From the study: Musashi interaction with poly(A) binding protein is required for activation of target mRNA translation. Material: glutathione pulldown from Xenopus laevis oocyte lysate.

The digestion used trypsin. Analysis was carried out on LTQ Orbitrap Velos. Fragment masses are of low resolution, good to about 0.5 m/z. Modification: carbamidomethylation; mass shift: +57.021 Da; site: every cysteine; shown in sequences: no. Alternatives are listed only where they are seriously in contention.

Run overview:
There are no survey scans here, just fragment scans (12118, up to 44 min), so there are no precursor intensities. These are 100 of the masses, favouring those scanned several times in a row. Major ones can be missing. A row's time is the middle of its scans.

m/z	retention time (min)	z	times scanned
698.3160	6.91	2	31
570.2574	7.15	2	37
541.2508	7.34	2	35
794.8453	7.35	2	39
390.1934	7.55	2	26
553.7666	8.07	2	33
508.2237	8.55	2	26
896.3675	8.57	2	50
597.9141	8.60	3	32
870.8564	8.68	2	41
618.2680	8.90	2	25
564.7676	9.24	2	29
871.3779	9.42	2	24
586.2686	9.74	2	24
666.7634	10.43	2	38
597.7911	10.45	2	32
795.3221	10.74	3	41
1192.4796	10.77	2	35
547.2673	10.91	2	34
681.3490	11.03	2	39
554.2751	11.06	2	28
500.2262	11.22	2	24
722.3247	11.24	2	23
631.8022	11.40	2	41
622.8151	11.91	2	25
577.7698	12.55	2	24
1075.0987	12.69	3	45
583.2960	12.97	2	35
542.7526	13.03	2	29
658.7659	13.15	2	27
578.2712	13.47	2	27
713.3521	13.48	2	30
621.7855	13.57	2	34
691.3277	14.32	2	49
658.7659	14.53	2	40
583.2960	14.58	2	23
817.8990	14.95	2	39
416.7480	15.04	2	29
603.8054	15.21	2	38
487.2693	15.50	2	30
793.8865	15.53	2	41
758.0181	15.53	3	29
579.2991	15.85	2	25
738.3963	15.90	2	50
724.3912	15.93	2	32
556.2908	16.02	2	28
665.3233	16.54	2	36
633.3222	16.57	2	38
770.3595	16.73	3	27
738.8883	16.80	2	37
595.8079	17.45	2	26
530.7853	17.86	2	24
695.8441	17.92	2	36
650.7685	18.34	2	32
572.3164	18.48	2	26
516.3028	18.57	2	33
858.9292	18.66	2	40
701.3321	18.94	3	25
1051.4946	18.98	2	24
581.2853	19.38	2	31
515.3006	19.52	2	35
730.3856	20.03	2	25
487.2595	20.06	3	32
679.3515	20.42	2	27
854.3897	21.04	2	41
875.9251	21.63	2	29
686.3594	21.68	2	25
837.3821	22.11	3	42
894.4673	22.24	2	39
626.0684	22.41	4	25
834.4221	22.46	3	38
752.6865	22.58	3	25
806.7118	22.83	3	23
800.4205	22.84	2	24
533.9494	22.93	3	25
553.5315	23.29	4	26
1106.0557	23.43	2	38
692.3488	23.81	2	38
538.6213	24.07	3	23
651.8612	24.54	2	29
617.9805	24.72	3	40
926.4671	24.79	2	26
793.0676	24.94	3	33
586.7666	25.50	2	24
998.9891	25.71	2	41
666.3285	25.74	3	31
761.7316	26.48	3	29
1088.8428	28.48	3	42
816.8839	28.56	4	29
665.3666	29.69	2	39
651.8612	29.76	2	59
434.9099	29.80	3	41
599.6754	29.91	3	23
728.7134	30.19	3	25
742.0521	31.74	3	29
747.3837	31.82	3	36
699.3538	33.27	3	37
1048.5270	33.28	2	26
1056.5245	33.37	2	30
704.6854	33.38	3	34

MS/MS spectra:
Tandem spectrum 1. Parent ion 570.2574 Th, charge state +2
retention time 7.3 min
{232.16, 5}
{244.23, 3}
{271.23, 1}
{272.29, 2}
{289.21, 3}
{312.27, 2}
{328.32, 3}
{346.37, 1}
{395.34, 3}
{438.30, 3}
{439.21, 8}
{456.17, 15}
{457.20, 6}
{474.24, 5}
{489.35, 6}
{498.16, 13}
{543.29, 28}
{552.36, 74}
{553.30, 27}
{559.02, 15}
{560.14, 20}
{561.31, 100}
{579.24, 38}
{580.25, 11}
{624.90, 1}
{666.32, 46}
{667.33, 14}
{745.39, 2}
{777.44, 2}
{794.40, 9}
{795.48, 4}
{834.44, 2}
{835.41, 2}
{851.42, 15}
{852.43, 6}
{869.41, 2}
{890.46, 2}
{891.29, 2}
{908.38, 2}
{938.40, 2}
Possible sequences: {"GSGSGQSPSYGR": "99%"}
Protein: Hornerin (HRNR, Q86YZ3, Homo sapiens), a common contaminant
Peaks accounted for: y2 232.16; b4 289.21; y3 395.34; b6-H2O 456.17; b6 474.24; y10-H2O++ 489.35; y10++ 498.16; b7-H2O 543.29; y5 579.24; y5 iso1 580.25; y6 666.32; y6 iso1 667.33; b9 745.39; y7 794.40; y7 iso1 795.48; y8-NH3 834.44; y8 851.42; y8 iso1 852.43; b10-H2O 890.46; b10 908.38

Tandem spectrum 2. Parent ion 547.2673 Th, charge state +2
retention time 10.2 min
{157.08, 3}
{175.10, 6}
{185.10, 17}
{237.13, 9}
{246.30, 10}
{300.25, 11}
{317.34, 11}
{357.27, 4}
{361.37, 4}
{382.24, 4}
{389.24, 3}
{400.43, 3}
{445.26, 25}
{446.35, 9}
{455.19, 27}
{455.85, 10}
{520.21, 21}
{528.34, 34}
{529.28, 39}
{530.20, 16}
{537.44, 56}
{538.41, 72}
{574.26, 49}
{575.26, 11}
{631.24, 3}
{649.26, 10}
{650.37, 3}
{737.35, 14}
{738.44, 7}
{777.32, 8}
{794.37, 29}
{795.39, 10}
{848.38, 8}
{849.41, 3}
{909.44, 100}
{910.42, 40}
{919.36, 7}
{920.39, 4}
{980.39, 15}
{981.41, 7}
Possible sequences: {"IADGYEQAAR": "99%"}
Protein: T-complex protein 1 subunit epsilon (XELAEV_18000429mg, A0A974GZ61)
Peaks accounted for: y1 175.10; b2 185.10; y2 246.30; b3 or y3-NH3 300.25; y3 317.34; b4 357.27; y4 445.26; y4 iso1 446.35; y8++ 455.19; b5 520.21; precursor-H2O++ 538.41; y5 574.26; y5 iso1 575.26; b6-H2O 631.24; b6 649.26; b6 iso1 650.37; y6 737.35; y6 iso1 738.44; y7 794.37; y7 iso1 795.39; b8 848.38; b8 iso1 849.41; y8 909.44; y8 iso1 910.42; b9 919.36; b9 iso1 920.39; y9 980.39; y9 iso1 981.41

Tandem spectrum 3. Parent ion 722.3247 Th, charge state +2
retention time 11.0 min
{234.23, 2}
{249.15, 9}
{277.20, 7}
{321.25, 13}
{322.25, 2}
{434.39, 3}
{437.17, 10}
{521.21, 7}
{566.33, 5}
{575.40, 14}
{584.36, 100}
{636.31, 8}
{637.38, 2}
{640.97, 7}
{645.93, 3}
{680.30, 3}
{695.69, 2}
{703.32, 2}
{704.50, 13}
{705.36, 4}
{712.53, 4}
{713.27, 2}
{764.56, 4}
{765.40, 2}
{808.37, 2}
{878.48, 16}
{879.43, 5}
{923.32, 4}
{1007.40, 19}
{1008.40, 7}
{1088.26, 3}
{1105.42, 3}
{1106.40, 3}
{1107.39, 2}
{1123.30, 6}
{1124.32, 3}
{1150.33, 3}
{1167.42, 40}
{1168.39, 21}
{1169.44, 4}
Possible sequences: {"YICENQDSISSK": "99%"}
Protein: Albumin (ALB, P02768, Homo sapiens), a common contaminant
Peaks accounted for: y2 234.23; a2 249.15; b2 277.20; y3 321.25; y4 434.39; b3 437.17; y5 521.21; b4 566.33; y10-H2O++ 575.40; y10++ 584.36; y6 636.31; y6 iso1 637.38; y11++ 640.97; b5 680.30; precursor-H2O++ 713.27; y7 764.56; y7 iso1 765.40; b6 808.37; y8 878.48; y8 iso1 879.43; b7 923.32; y9 1007.40; y9 iso1 1008.40; b9-H2O 1105.42; b9-NH3 1106.40; b9-NH3 iso1 1107.39; b9 1123.30; b9 iso1 1124.32; y10-NH3 1150.33; y10 1167.42; y10 iso1 1168.39

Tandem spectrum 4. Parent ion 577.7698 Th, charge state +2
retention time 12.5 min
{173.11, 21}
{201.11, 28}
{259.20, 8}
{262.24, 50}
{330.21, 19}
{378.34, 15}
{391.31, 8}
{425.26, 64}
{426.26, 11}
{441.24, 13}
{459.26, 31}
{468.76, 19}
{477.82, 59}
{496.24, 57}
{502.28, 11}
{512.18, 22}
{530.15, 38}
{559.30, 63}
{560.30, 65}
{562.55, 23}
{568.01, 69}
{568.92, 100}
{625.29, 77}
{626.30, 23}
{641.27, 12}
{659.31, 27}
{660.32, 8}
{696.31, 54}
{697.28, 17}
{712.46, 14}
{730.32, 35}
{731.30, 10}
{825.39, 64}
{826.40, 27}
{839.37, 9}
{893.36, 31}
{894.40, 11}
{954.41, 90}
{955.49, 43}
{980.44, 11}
Possible sequences: {"SLEEAEAYSR": "99%"}
Peaks accounted for: a2 173.11; b2 201.11; y2 262.24; b3 330.21; y3 425.26; y3 iso1 426.26; b4-H2O 441.24; b4 459.26; y8-H2O++ 468.76; y8++ 477.82; y4 496.24; a5 502.28; b5-H2O 512.18; b5 530.15; precursor-H2O++ 568.92; y5 625.29; y5 iso1 626.30; b6-H2O 641.27; b6 659.31; b6 iso1 660.32; y6 696.31; y6 iso1 697.28; b7 730.32; b7 iso1 731.30; y7 825.39; y7 iso1 826.40; b8 893.36; b8 iso1 894.40; y8 954.41; y8 iso1 955.49; b9 980.44

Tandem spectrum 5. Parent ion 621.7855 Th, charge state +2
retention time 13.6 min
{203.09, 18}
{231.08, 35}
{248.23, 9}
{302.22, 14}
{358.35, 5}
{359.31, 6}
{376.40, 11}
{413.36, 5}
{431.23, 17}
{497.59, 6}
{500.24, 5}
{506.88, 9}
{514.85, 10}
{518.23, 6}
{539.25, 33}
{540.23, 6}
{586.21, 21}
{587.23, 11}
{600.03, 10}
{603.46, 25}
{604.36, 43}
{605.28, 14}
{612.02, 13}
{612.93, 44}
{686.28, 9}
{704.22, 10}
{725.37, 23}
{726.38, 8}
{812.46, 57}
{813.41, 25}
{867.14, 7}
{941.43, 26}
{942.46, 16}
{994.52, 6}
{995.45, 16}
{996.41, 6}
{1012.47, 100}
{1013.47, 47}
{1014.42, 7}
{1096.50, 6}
Possible sequences: {"TEAESWYQTK": "99%"}
Protein: Keratin, type II cytoskeletal 5 (KRT5, P13647, Homo sapiens) (or a close relative), a common contaminant
Peaks accounted for: a2 203.09; b2 231.08; y2 248.23; b3 302.22; y3-H2O 358.35; y3-NH3 359.31; y3 376.40; b4-H2O 413.36; b4 431.23; b5-H2O 500.24; y8++ 506.88; b5 518.23; y4 539.25; y4 iso1 540.23; precursor-H2O++ 612.93; b6-H2O 686.28; b6 704.22; y5 725.37; y5 iso1 726.38; y6 812.46; y6 iso1 813.41; y7 941.43; y7 iso1 942.46; y8-H2O 994.52; b8 995.45; b8 iso1 996.41; y8 1012.47; y8 iso1 1013.47; b9 1096.50

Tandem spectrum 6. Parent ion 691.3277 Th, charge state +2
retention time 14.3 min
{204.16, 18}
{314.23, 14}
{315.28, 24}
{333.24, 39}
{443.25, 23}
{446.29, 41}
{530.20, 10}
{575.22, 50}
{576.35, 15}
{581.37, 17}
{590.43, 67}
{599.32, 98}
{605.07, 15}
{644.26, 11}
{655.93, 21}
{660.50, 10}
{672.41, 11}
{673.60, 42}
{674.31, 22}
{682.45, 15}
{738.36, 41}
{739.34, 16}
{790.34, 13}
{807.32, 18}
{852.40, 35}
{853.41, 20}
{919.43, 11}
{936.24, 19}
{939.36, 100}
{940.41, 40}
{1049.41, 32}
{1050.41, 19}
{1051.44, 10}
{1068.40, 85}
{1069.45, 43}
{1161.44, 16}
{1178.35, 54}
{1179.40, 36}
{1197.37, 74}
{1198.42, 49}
Possible sequences: {"ALEESNYELEGK": "99%"}
Protein: Keratin, type I cytoskeletal 10 (KRT10, P13645, Homo sapiens) (or a close relative), a common contaminant
Peaks accounted for: y2 204.16; b3 314.23; y3 333.24; b4 443.25; y4 446.29; b5 530.20; y5 575.22; y5 iso1 576.35; y10++ 599.32; b6 644.26; y11++ 655.93; precursor-H2O++ 682.45; y6 738.36; y6 iso1 739.34; b7-NH3 790.34; b7 807.32; y7 852.40; y7 iso1 853.41; b8-NH3 919.43; b8 936.24; y8 939.36; y8 iso1 940.41; b9 1049.41; b9 iso1 1050.41; y9 1068.40; y9 iso1 1069.45; b10-NH3 1161.44; b10 1178.35; b10 iso1 1179.40; y10 1197.37; y10 iso1 1198.42

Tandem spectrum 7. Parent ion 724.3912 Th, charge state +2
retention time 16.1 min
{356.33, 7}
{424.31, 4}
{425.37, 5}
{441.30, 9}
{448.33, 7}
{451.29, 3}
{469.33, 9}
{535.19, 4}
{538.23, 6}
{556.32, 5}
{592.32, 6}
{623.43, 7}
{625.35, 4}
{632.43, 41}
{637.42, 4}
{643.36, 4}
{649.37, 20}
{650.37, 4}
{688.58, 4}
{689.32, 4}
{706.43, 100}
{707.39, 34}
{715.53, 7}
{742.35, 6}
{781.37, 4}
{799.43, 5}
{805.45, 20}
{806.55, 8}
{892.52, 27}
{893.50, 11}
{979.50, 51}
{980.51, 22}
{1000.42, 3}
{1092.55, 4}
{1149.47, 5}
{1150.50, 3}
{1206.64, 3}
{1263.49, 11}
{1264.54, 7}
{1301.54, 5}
Possible sequences: {"AIGGGLSSVGGGSSTIK": "99%"}
Protein: Keratin, type II cytoskeletal 6A (KRT6A, P02538, Homo sapiens) (or a close relative), a common contaminant
Peaks accounted for: b5 356.33; a6 441.30; y4 448.33; b6-H2O 451.29; b6 469.33; y5 535.19; b7-H2O 538.23; b7 556.32; y6 592.32; y15-H2O++ 623.43; b8-H2O 625.35; y15++ 632.43; b8 643.36; y7 649.37; y7 iso1 650.37; y8-NH3 689.32; y8 706.43; y8 iso1 707.39; precursor-H2O++ 715.53; b9 742.35; b10-H2O 781.37; b10 799.43; y9 805.45; y9 iso1 806.55; y10 892.52; y10 iso1 893.50; y11 979.50; y11 iso1 980.51; b13 1000.42; y12 1092.55; y14 1206.64; y15 1263.49; y15 iso1 1264.54; b16 1301.54

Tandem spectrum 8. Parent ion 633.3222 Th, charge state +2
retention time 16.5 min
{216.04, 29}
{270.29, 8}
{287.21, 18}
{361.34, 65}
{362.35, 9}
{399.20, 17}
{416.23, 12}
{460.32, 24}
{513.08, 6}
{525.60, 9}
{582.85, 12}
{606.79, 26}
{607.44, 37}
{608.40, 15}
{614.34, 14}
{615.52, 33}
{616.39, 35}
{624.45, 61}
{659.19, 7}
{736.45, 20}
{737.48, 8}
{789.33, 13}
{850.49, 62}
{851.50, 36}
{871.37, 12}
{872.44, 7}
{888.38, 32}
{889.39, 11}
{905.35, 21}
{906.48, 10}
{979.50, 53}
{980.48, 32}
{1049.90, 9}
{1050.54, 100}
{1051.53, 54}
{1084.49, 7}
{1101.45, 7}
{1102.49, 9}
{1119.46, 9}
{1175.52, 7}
Possible sequences: {"TNAENEFVTIK": "99%"}
Protein: Keratin, type II cytoskeletal 1 (KRT1, P04264, Homo sapiens) (or a close relative), a common contaminant
Peaks accounted for: b2 216.04; b3 287.21; y3 361.34; y3 iso1 362.35; b4-NH3 399.20; b4 416.23; y4 460.32; b5-NH3 513.08; y10++ 582.85; y5 607.44; y5 iso1 608.40; precursor-H2O++ 624.45; b6 659.19; y6 736.45; y6 iso1 737.48; b7-NH3 789.33; y7 850.49; y7 iso1 851.50; b8-NH3 888.38; b8-NH3 iso1 889.39; b8 905.35; b8 iso1 906.48; y8 979.50; y8 iso1 980.48; y9 1050.54; y9 iso1 1051.53; b10-H2O 1101.45; b10-NH3 1102.49; b10 1119.46

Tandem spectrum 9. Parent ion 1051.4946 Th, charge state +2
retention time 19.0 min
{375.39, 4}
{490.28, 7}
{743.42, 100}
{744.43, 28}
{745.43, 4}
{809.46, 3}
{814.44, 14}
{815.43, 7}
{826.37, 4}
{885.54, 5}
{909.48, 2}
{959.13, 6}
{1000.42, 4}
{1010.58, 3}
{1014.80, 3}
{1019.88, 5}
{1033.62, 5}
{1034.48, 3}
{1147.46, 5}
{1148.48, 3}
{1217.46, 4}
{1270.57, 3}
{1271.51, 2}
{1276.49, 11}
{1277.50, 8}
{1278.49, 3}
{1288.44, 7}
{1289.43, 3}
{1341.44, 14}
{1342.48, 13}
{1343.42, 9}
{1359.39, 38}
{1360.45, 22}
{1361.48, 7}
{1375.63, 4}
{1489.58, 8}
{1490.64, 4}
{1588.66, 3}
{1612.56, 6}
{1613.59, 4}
Possible sequences: {"GQVGGDVNVEM[Oxidation]DAAPGVDLSR": "99%"}
Protein: Keratin, type I cytoskeletal 14 (KRT14, P02533, Homo sapiens) (or a close relative), a common contaminant
Peaks accounted for: y3 375.39; y4 490.28; y7 743.42; y7 iso1 744.43; b9-NH3 809.46; y8 814.44; y8 iso1 815.43; b9 826.37; y9 885.54; y18++ 909.48; y19++ 959.13; y10 1000.42; y11 1147.46; y11 iso1 1148.48; b12 1217.46; b13-H2O 1270.57; y12 1276.49; y12 iso1 1277.50; b13 1288.44; b13 iso1 1289.43; b14-H2O 1341.44; b14 1359.39; b14 iso1 1360.45; y13 1375.63; y14 1489.58; y14 iso1 1490.64; y15 1588.66; b17 1612.56; b17 iso1 1613.59

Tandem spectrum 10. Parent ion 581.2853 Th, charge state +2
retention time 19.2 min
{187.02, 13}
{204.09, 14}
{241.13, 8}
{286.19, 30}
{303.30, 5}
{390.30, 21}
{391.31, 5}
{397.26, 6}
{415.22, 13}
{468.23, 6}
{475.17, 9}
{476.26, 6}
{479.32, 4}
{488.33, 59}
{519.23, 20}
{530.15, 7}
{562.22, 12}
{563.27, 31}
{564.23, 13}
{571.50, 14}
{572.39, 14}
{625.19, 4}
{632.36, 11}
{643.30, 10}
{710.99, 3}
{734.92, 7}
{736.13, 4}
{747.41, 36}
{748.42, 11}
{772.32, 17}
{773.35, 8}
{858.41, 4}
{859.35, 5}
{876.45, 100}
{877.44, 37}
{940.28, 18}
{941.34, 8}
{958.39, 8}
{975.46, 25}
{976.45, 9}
Possible sequences: {"DAVEDLESVGK": "99%"}
Protein: Dermcidin (DCD, P81605, Homo sapiens), a common contaminant
Peaks accounted for: b2 187.02; y2 204.09; b3 or y3-NH3 286.19; y3 303.30; y4 390.30; y4 iso1 391.31; b4-H2O 397.26; b4 415.22; y9-H2O++ 479.32; y9++ 488.33; y5 519.23; b5 530.15; b6-H2O 625.19; y6 632.36; b6 643.30; y7 747.41; y7 iso1 748.42; b7 772.32; b7 iso1 773.35; y8-H2O 858.41; b8 859.35; y8 876.45; y8 iso1 877.44; b9 958.39; y9 975.46; y9 iso1 976.45

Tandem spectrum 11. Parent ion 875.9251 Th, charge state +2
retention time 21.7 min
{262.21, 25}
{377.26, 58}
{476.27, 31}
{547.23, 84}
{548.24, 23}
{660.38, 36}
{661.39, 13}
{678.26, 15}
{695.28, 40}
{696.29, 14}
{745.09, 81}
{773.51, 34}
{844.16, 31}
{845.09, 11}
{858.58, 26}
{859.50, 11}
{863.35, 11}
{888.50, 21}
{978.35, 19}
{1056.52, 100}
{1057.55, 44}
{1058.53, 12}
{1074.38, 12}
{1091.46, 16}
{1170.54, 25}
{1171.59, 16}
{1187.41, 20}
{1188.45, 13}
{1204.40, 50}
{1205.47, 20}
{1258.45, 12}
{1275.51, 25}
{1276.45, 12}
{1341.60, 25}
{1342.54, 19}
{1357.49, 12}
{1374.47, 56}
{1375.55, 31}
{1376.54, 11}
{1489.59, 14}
Possible sequences: {"YVM[Oxidation]GNNPADLLAVDSR": "99%"}
Protein: Desmoglein-1 (DSG1, Q02413, Homo sapiens), a common contaminant
Peaks accounted for: y2 262.21; y3 377.26; y4 476.27; y5 547.23; y5 iso1 548.24; y6 660.38; y6 iso1 661.39; b6-NH3 678.26; b6 695.28; b6 iso1 696.29; y14++ 745.09; y7 773.51; b8 863.35; y8 888.50; b9 978.35; y10 1056.52; y10 iso1 1057.55; b10-NH3 1074.38; b10 1091.46; y11 1170.54; y11 iso1 1171.59; b11-NH3 1187.41; b11-NH3 iso1 1188.45; b11 1204.40; b11 iso1 1205.47; b12-NH3 1258.45; b12 1275.51; b12 iso1 1276.45; y13 1341.60; y13 iso1 1342.54; b13-NH3 1357.49; b13 1374.47; b13 iso1 1375.55; b14 1489.59

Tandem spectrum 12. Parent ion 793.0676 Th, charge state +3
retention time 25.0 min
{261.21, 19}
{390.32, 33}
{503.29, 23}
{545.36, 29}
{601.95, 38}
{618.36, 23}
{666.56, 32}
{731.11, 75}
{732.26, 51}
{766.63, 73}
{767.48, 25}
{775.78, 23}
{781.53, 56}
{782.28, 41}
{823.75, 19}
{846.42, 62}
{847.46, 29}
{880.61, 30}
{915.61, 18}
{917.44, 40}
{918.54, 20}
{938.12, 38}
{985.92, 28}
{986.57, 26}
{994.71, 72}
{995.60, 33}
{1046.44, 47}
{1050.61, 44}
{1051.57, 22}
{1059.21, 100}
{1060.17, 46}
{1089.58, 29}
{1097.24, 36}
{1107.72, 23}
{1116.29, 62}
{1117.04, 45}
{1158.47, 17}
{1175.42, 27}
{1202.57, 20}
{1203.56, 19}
Possible sequences: {"LASYLDKVQALEEANNDLENK": "99%"}
Protein: Keratin, type I cytoskeletal 9 (KRT9, P35527, Homo sapiens) (or a close relative), a common contaminant
Peaks accounted for: y2 261.21; y3 390.32; y4 503.29; b10++ 545.36; b11++ 601.95; y5 618.36; b12++ 666.56; b13++ 731.11; b14++ 766.63; b15++ 823.75; y7 846.42; y7 iso1 847.46; b16++ 880.61; y16++ 915.61; y8 917.44; y8 iso1 918.54; b17++ 938.12; b18-H2O++ or b18-NH3++ 985.92; b18++ 994.71; y9 1046.44; b19++ 1059.21; b10 1089.58; y19++ 1097.24; b20++ 1116.29; y10-NH3 1158.47; y10 1175.42; b11 1202.57

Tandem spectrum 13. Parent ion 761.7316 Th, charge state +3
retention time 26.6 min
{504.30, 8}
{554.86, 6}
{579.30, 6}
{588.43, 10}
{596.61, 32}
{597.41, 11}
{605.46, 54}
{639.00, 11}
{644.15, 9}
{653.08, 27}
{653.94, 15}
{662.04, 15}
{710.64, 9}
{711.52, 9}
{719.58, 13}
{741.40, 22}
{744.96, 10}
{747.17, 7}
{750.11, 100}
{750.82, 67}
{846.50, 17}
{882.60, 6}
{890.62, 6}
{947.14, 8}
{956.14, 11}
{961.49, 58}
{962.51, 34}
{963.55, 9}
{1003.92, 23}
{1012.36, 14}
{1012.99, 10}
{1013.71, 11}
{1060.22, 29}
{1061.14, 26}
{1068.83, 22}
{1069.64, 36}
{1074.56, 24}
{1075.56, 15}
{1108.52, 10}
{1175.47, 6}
Possible sequences: {"IITHPNFNGNTLDNDIMLIK": "90%"}
Protein: Trypsin (P00761, Sus scrofa), a common contaminant
Peaks accounted for: y4 504.30; b10++ 554.86; y10-H2O++ 579.30; y10++ 588.43; b11++ 605.46; b12-H2O++ or y17+++ 653.08; b12++ 662.04; b13++ 719.58; y7 846.50; b16++ 890.62; b17-H2O++ 947.14; b17++ 956.14; y8 961.49; y8 iso1 962.51; b18++ 1012.36; b19-H2O++ 1060.22; y9 1074.56; y9 iso1 1075.56; b10 1108.52; y10 1175.47

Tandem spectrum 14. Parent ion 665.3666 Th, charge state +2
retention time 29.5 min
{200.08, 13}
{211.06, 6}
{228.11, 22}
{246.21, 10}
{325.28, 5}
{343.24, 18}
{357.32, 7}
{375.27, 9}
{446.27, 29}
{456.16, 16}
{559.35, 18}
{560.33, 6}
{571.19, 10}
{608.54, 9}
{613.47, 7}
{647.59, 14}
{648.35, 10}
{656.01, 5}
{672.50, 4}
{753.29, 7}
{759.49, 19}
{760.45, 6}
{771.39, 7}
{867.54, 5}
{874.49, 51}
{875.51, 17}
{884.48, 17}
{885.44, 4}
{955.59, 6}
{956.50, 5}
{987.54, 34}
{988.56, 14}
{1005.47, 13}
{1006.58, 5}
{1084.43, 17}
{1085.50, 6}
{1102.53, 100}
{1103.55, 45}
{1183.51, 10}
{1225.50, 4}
Possible sequences: {"NLDLDSIIAEVK": "99%"}
Protein: Keratin, type II cytoskeletal 2 epidermal (KRT2, P35908, Homo sapiens) (or a close relative), a common contaminant
Peaks accounted for: a2 200.08; b2-NH3 211.06; b2 228.11; y2 246.21; b3-H2O 325.28; b3 343.24; y3-H2O 357.32; y3 375.27; y4 446.27; b4 456.16; y5 559.35; y5 iso1 560.33; b5 571.19; y11++ 608.54; y6 672.50; b7-H2O 753.29; y7 759.49; y7 iso1 760.45; b7 771.39; b8-NH3 867.54; y8 874.49; y8 iso1 875.51; b8 884.48; b8 iso1 885.44; b9 955.59; b9 iso1 956.50; y9 987.54; y9 iso1 988.56; b10 1084.43; y10 1102.53; y10 iso1 1103.55; b11 1183.51

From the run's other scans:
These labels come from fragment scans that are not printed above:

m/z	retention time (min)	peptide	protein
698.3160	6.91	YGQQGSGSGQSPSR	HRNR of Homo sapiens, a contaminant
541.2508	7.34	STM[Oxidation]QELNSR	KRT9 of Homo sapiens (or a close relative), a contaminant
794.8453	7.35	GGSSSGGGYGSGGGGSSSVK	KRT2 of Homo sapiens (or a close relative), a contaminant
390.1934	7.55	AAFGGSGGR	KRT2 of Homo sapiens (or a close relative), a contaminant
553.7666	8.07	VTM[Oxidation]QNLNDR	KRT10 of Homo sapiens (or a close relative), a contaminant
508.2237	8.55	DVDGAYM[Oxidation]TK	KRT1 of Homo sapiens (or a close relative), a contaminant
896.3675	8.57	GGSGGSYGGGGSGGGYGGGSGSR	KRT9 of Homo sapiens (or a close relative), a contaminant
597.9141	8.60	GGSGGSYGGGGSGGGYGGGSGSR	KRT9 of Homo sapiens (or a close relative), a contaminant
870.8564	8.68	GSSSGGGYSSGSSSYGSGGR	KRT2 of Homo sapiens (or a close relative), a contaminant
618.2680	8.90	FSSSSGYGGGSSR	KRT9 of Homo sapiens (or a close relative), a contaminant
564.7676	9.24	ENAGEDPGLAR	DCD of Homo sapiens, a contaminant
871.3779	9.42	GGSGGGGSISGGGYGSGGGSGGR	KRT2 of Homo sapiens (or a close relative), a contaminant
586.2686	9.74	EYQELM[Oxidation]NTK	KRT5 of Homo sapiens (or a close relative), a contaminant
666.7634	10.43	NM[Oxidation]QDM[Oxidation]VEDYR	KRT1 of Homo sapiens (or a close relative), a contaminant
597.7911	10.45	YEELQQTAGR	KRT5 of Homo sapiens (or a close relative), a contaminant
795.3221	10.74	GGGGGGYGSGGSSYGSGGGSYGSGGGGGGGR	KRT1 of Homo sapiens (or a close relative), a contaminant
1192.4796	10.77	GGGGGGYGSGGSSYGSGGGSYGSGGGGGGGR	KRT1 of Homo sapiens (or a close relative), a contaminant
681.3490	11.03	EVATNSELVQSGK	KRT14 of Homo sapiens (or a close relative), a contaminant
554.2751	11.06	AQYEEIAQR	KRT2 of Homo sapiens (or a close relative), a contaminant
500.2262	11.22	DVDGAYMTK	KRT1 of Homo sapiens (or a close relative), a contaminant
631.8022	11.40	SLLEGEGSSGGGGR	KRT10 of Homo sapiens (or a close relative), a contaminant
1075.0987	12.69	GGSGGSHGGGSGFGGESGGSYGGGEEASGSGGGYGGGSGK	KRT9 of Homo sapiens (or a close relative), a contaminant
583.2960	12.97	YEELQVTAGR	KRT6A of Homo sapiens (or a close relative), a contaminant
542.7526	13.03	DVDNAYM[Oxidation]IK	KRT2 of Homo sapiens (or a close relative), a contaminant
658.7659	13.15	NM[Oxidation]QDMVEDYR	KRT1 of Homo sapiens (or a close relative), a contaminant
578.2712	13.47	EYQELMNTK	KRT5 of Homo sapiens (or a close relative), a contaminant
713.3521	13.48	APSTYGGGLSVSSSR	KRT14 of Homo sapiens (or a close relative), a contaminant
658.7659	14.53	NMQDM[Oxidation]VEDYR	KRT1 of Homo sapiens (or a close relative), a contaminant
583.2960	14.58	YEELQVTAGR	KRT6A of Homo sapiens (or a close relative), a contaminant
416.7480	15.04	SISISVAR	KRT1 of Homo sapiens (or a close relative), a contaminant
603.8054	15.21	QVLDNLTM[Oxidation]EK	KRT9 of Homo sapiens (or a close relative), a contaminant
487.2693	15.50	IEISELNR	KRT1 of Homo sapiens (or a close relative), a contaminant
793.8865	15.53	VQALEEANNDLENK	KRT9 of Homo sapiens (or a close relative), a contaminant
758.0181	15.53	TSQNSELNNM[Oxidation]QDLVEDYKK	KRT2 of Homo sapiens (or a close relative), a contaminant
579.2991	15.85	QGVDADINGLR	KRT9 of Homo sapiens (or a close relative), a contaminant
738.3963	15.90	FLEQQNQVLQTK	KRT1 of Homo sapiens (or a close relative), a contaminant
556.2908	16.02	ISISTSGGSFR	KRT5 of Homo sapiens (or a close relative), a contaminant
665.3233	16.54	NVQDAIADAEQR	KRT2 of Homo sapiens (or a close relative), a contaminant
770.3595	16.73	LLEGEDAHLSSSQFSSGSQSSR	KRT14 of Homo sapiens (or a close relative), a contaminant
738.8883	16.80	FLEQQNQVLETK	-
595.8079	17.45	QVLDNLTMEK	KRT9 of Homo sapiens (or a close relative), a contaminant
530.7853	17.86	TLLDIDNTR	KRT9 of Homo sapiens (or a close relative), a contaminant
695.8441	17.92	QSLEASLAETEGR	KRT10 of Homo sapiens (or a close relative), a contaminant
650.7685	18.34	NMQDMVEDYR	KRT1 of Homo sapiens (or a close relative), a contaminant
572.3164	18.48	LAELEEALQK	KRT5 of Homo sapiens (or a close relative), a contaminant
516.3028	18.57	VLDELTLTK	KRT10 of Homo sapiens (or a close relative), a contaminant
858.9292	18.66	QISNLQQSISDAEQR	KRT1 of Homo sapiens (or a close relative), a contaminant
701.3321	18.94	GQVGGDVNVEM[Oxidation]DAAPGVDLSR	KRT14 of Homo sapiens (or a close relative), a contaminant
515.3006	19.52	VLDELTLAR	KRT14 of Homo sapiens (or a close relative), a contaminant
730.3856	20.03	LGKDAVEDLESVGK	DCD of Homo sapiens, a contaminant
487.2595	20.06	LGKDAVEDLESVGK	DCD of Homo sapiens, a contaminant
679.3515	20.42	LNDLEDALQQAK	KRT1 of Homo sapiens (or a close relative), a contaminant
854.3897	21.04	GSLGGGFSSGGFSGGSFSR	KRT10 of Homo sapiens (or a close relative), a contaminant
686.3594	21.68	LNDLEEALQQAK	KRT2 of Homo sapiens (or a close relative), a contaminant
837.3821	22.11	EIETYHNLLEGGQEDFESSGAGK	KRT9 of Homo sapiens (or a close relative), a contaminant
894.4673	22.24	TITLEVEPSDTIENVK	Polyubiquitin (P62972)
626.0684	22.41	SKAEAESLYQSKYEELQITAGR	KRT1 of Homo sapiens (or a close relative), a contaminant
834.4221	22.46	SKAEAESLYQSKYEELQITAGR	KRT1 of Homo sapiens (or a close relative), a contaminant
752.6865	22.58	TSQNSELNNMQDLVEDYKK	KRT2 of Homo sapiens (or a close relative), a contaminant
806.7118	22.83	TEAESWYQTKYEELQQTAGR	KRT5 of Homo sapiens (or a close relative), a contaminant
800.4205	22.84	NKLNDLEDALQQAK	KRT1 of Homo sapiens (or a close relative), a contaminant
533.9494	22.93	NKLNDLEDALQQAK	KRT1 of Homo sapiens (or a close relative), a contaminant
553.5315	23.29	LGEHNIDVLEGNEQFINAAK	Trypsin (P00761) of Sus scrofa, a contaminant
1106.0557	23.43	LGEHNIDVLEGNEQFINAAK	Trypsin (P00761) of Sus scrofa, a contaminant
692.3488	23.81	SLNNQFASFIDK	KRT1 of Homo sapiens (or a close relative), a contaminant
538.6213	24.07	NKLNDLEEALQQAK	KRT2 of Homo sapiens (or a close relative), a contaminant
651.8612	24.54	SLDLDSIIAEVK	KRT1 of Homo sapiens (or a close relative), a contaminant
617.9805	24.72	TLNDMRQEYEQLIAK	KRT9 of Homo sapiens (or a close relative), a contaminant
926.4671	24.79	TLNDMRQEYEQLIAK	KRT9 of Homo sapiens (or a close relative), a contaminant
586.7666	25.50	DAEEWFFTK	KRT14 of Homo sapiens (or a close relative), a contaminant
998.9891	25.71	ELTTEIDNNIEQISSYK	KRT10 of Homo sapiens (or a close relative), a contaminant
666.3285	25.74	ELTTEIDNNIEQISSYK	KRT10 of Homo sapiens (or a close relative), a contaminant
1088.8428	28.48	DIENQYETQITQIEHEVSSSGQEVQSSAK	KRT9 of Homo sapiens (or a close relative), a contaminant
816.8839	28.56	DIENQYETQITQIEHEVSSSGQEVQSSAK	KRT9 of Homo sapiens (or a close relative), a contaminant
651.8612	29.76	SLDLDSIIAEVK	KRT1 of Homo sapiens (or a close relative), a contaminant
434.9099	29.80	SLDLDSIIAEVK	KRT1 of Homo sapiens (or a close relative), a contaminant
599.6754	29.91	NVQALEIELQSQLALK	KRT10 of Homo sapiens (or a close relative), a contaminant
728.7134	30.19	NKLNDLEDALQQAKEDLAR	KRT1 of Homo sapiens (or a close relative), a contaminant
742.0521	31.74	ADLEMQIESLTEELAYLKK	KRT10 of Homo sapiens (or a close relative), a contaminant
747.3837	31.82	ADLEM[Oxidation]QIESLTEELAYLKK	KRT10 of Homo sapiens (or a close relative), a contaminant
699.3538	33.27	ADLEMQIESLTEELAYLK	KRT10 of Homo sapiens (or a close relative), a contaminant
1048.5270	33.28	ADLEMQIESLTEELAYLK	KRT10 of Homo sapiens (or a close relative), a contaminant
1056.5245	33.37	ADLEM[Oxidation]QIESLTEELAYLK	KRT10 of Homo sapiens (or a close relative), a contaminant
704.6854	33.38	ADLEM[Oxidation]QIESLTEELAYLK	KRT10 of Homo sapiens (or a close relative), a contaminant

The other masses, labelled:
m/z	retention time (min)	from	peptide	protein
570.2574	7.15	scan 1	GSGSGQSPSYGR	HRNR of Homo sapiens, a contaminant
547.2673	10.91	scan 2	IADGYEQAAR	T-complex protein 1 subunit epsilon (A0A974GZ61)
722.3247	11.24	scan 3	YICENQDSISSK	ALB of Homo sapiens, a contaminant
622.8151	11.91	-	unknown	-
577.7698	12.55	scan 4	SLEEAEAYSR	-
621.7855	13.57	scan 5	TEAESWYQTK	KRT5 of Homo sapiens (or a close relative), a contaminant
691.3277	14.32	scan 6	ALEESNYELEGK	KRT10 of Homo sapiens (or a close relative), a contaminant
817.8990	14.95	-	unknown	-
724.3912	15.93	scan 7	AIGGGLSSVGGGSSTIK	KRT6A of Homo sapiens (or a close relative), a contaminant
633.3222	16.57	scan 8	TNAENEFVTIK	KRT1 of Homo sapiens (or a close relative), a contaminant
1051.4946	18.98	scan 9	GQVGGDVNVEM[Oxidation]DAAPGVDLSR	KRT14 of Homo sapiens (or a close relative), a contaminant
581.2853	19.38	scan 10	DAVEDLESVGK	DCD of Homo sapiens, a contaminant
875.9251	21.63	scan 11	YVM[Oxidation]GNNPADLLAVDSR	DSG1 of Homo sapiens, a contaminant
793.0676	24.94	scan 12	LASYLDKVQALEEANNDLENK	KRT9 of Homo sapiens (or a close relative), a contaminant
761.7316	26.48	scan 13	IITHPNFNGNTLDNDIMLIK	Trypsin (P00761) of Sus scrofa, a contaminant
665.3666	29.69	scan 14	NLDLDSIIAEVK	KRT2 of Homo sapiens (or a close relative), a contaminant

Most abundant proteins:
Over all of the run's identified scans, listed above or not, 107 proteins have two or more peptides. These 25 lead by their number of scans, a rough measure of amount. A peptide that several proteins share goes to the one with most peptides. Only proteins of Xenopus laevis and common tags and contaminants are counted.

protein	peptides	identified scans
Keratin, type II cytoskeletal 1 (KRT1, P04264, Homo sapiens), a common contaminant	58	2469
Keratin, type I cytoskeletal 10 (KRT10, P13645, Homo sapiens), a common contaminant	41	1641
Keratin, type I cytoskeletal 9 (KRT9, P35527, Homo sapiens), a common contaminant	39	1228
Keratin, type II cytoskeletal 2 epidermal (KRT2, P35908, Homo sapiens), a common contaminant	38	1158
Trypsin (P00761, Sus scrofa), a common contaminant	6	531
Keratin, type II cytoskeletal 5 (KRT5, P13647, Homo sapiens), a common contaminant	22	490
Keratin, type I cytoskeletal 14 (KRT14, P02533, Homo sapiens), a common contaminant	27	417
Hornerin (HRNR, Q86YZ3, Homo sapiens), a common contaminant	24	242
Keratin, type II cytoskeletal 6A (KRT6A, P02538, Homo sapiens), a common contaminant	25	238
Albumin (ALB, P02769, Bos taurus), a common contaminant	18	191
Keratin, type I cytoskeletal 16 (KRT16, P08779, Homo sapiens), a common contaminant	17	177
Desmoglein-1 (DSG1, Q02413, Homo sapiens), a common contaminant	14	141
Dermcidin (DCD, P81605, Homo sapiens), a common contaminant	3	113
Heat shock 70 kDa protein (hspa8.L, Q7ZTK6)	18	89
Actin, cytoplasmic 2 (actg1, A2BDB0) (or a close relative)	14	76
Endoplasmic reticulum chaperone BiP (hspa5, Q91883)	22	70
Myosin-9 (myh9.L, O93522)	27	63
Filaggrin-2 (FLG2, Q5D862, Homo sapiens), a common contaminant	14	59
Polyubiquitin (P62972)	3	55
Clathrin heavy chain (cltc.S, A0A8J1MF51)	26	53
Alpha-enolase (eno1, P08734)	10	43
Keratin, type I cytoskeletal 17 (KRT17, Q04695, Homo sapiens), a common contaminant	11	39
Keratin, type II cytoskeletal 6B (KRT6B, P04259, Homo sapiens), a common contaminant	3	32
Transitional endoplasmic reticulum ATPase (vcp, P23787)	14	29
Tubulin beta-4 chain (tubb4, P30883)	10	27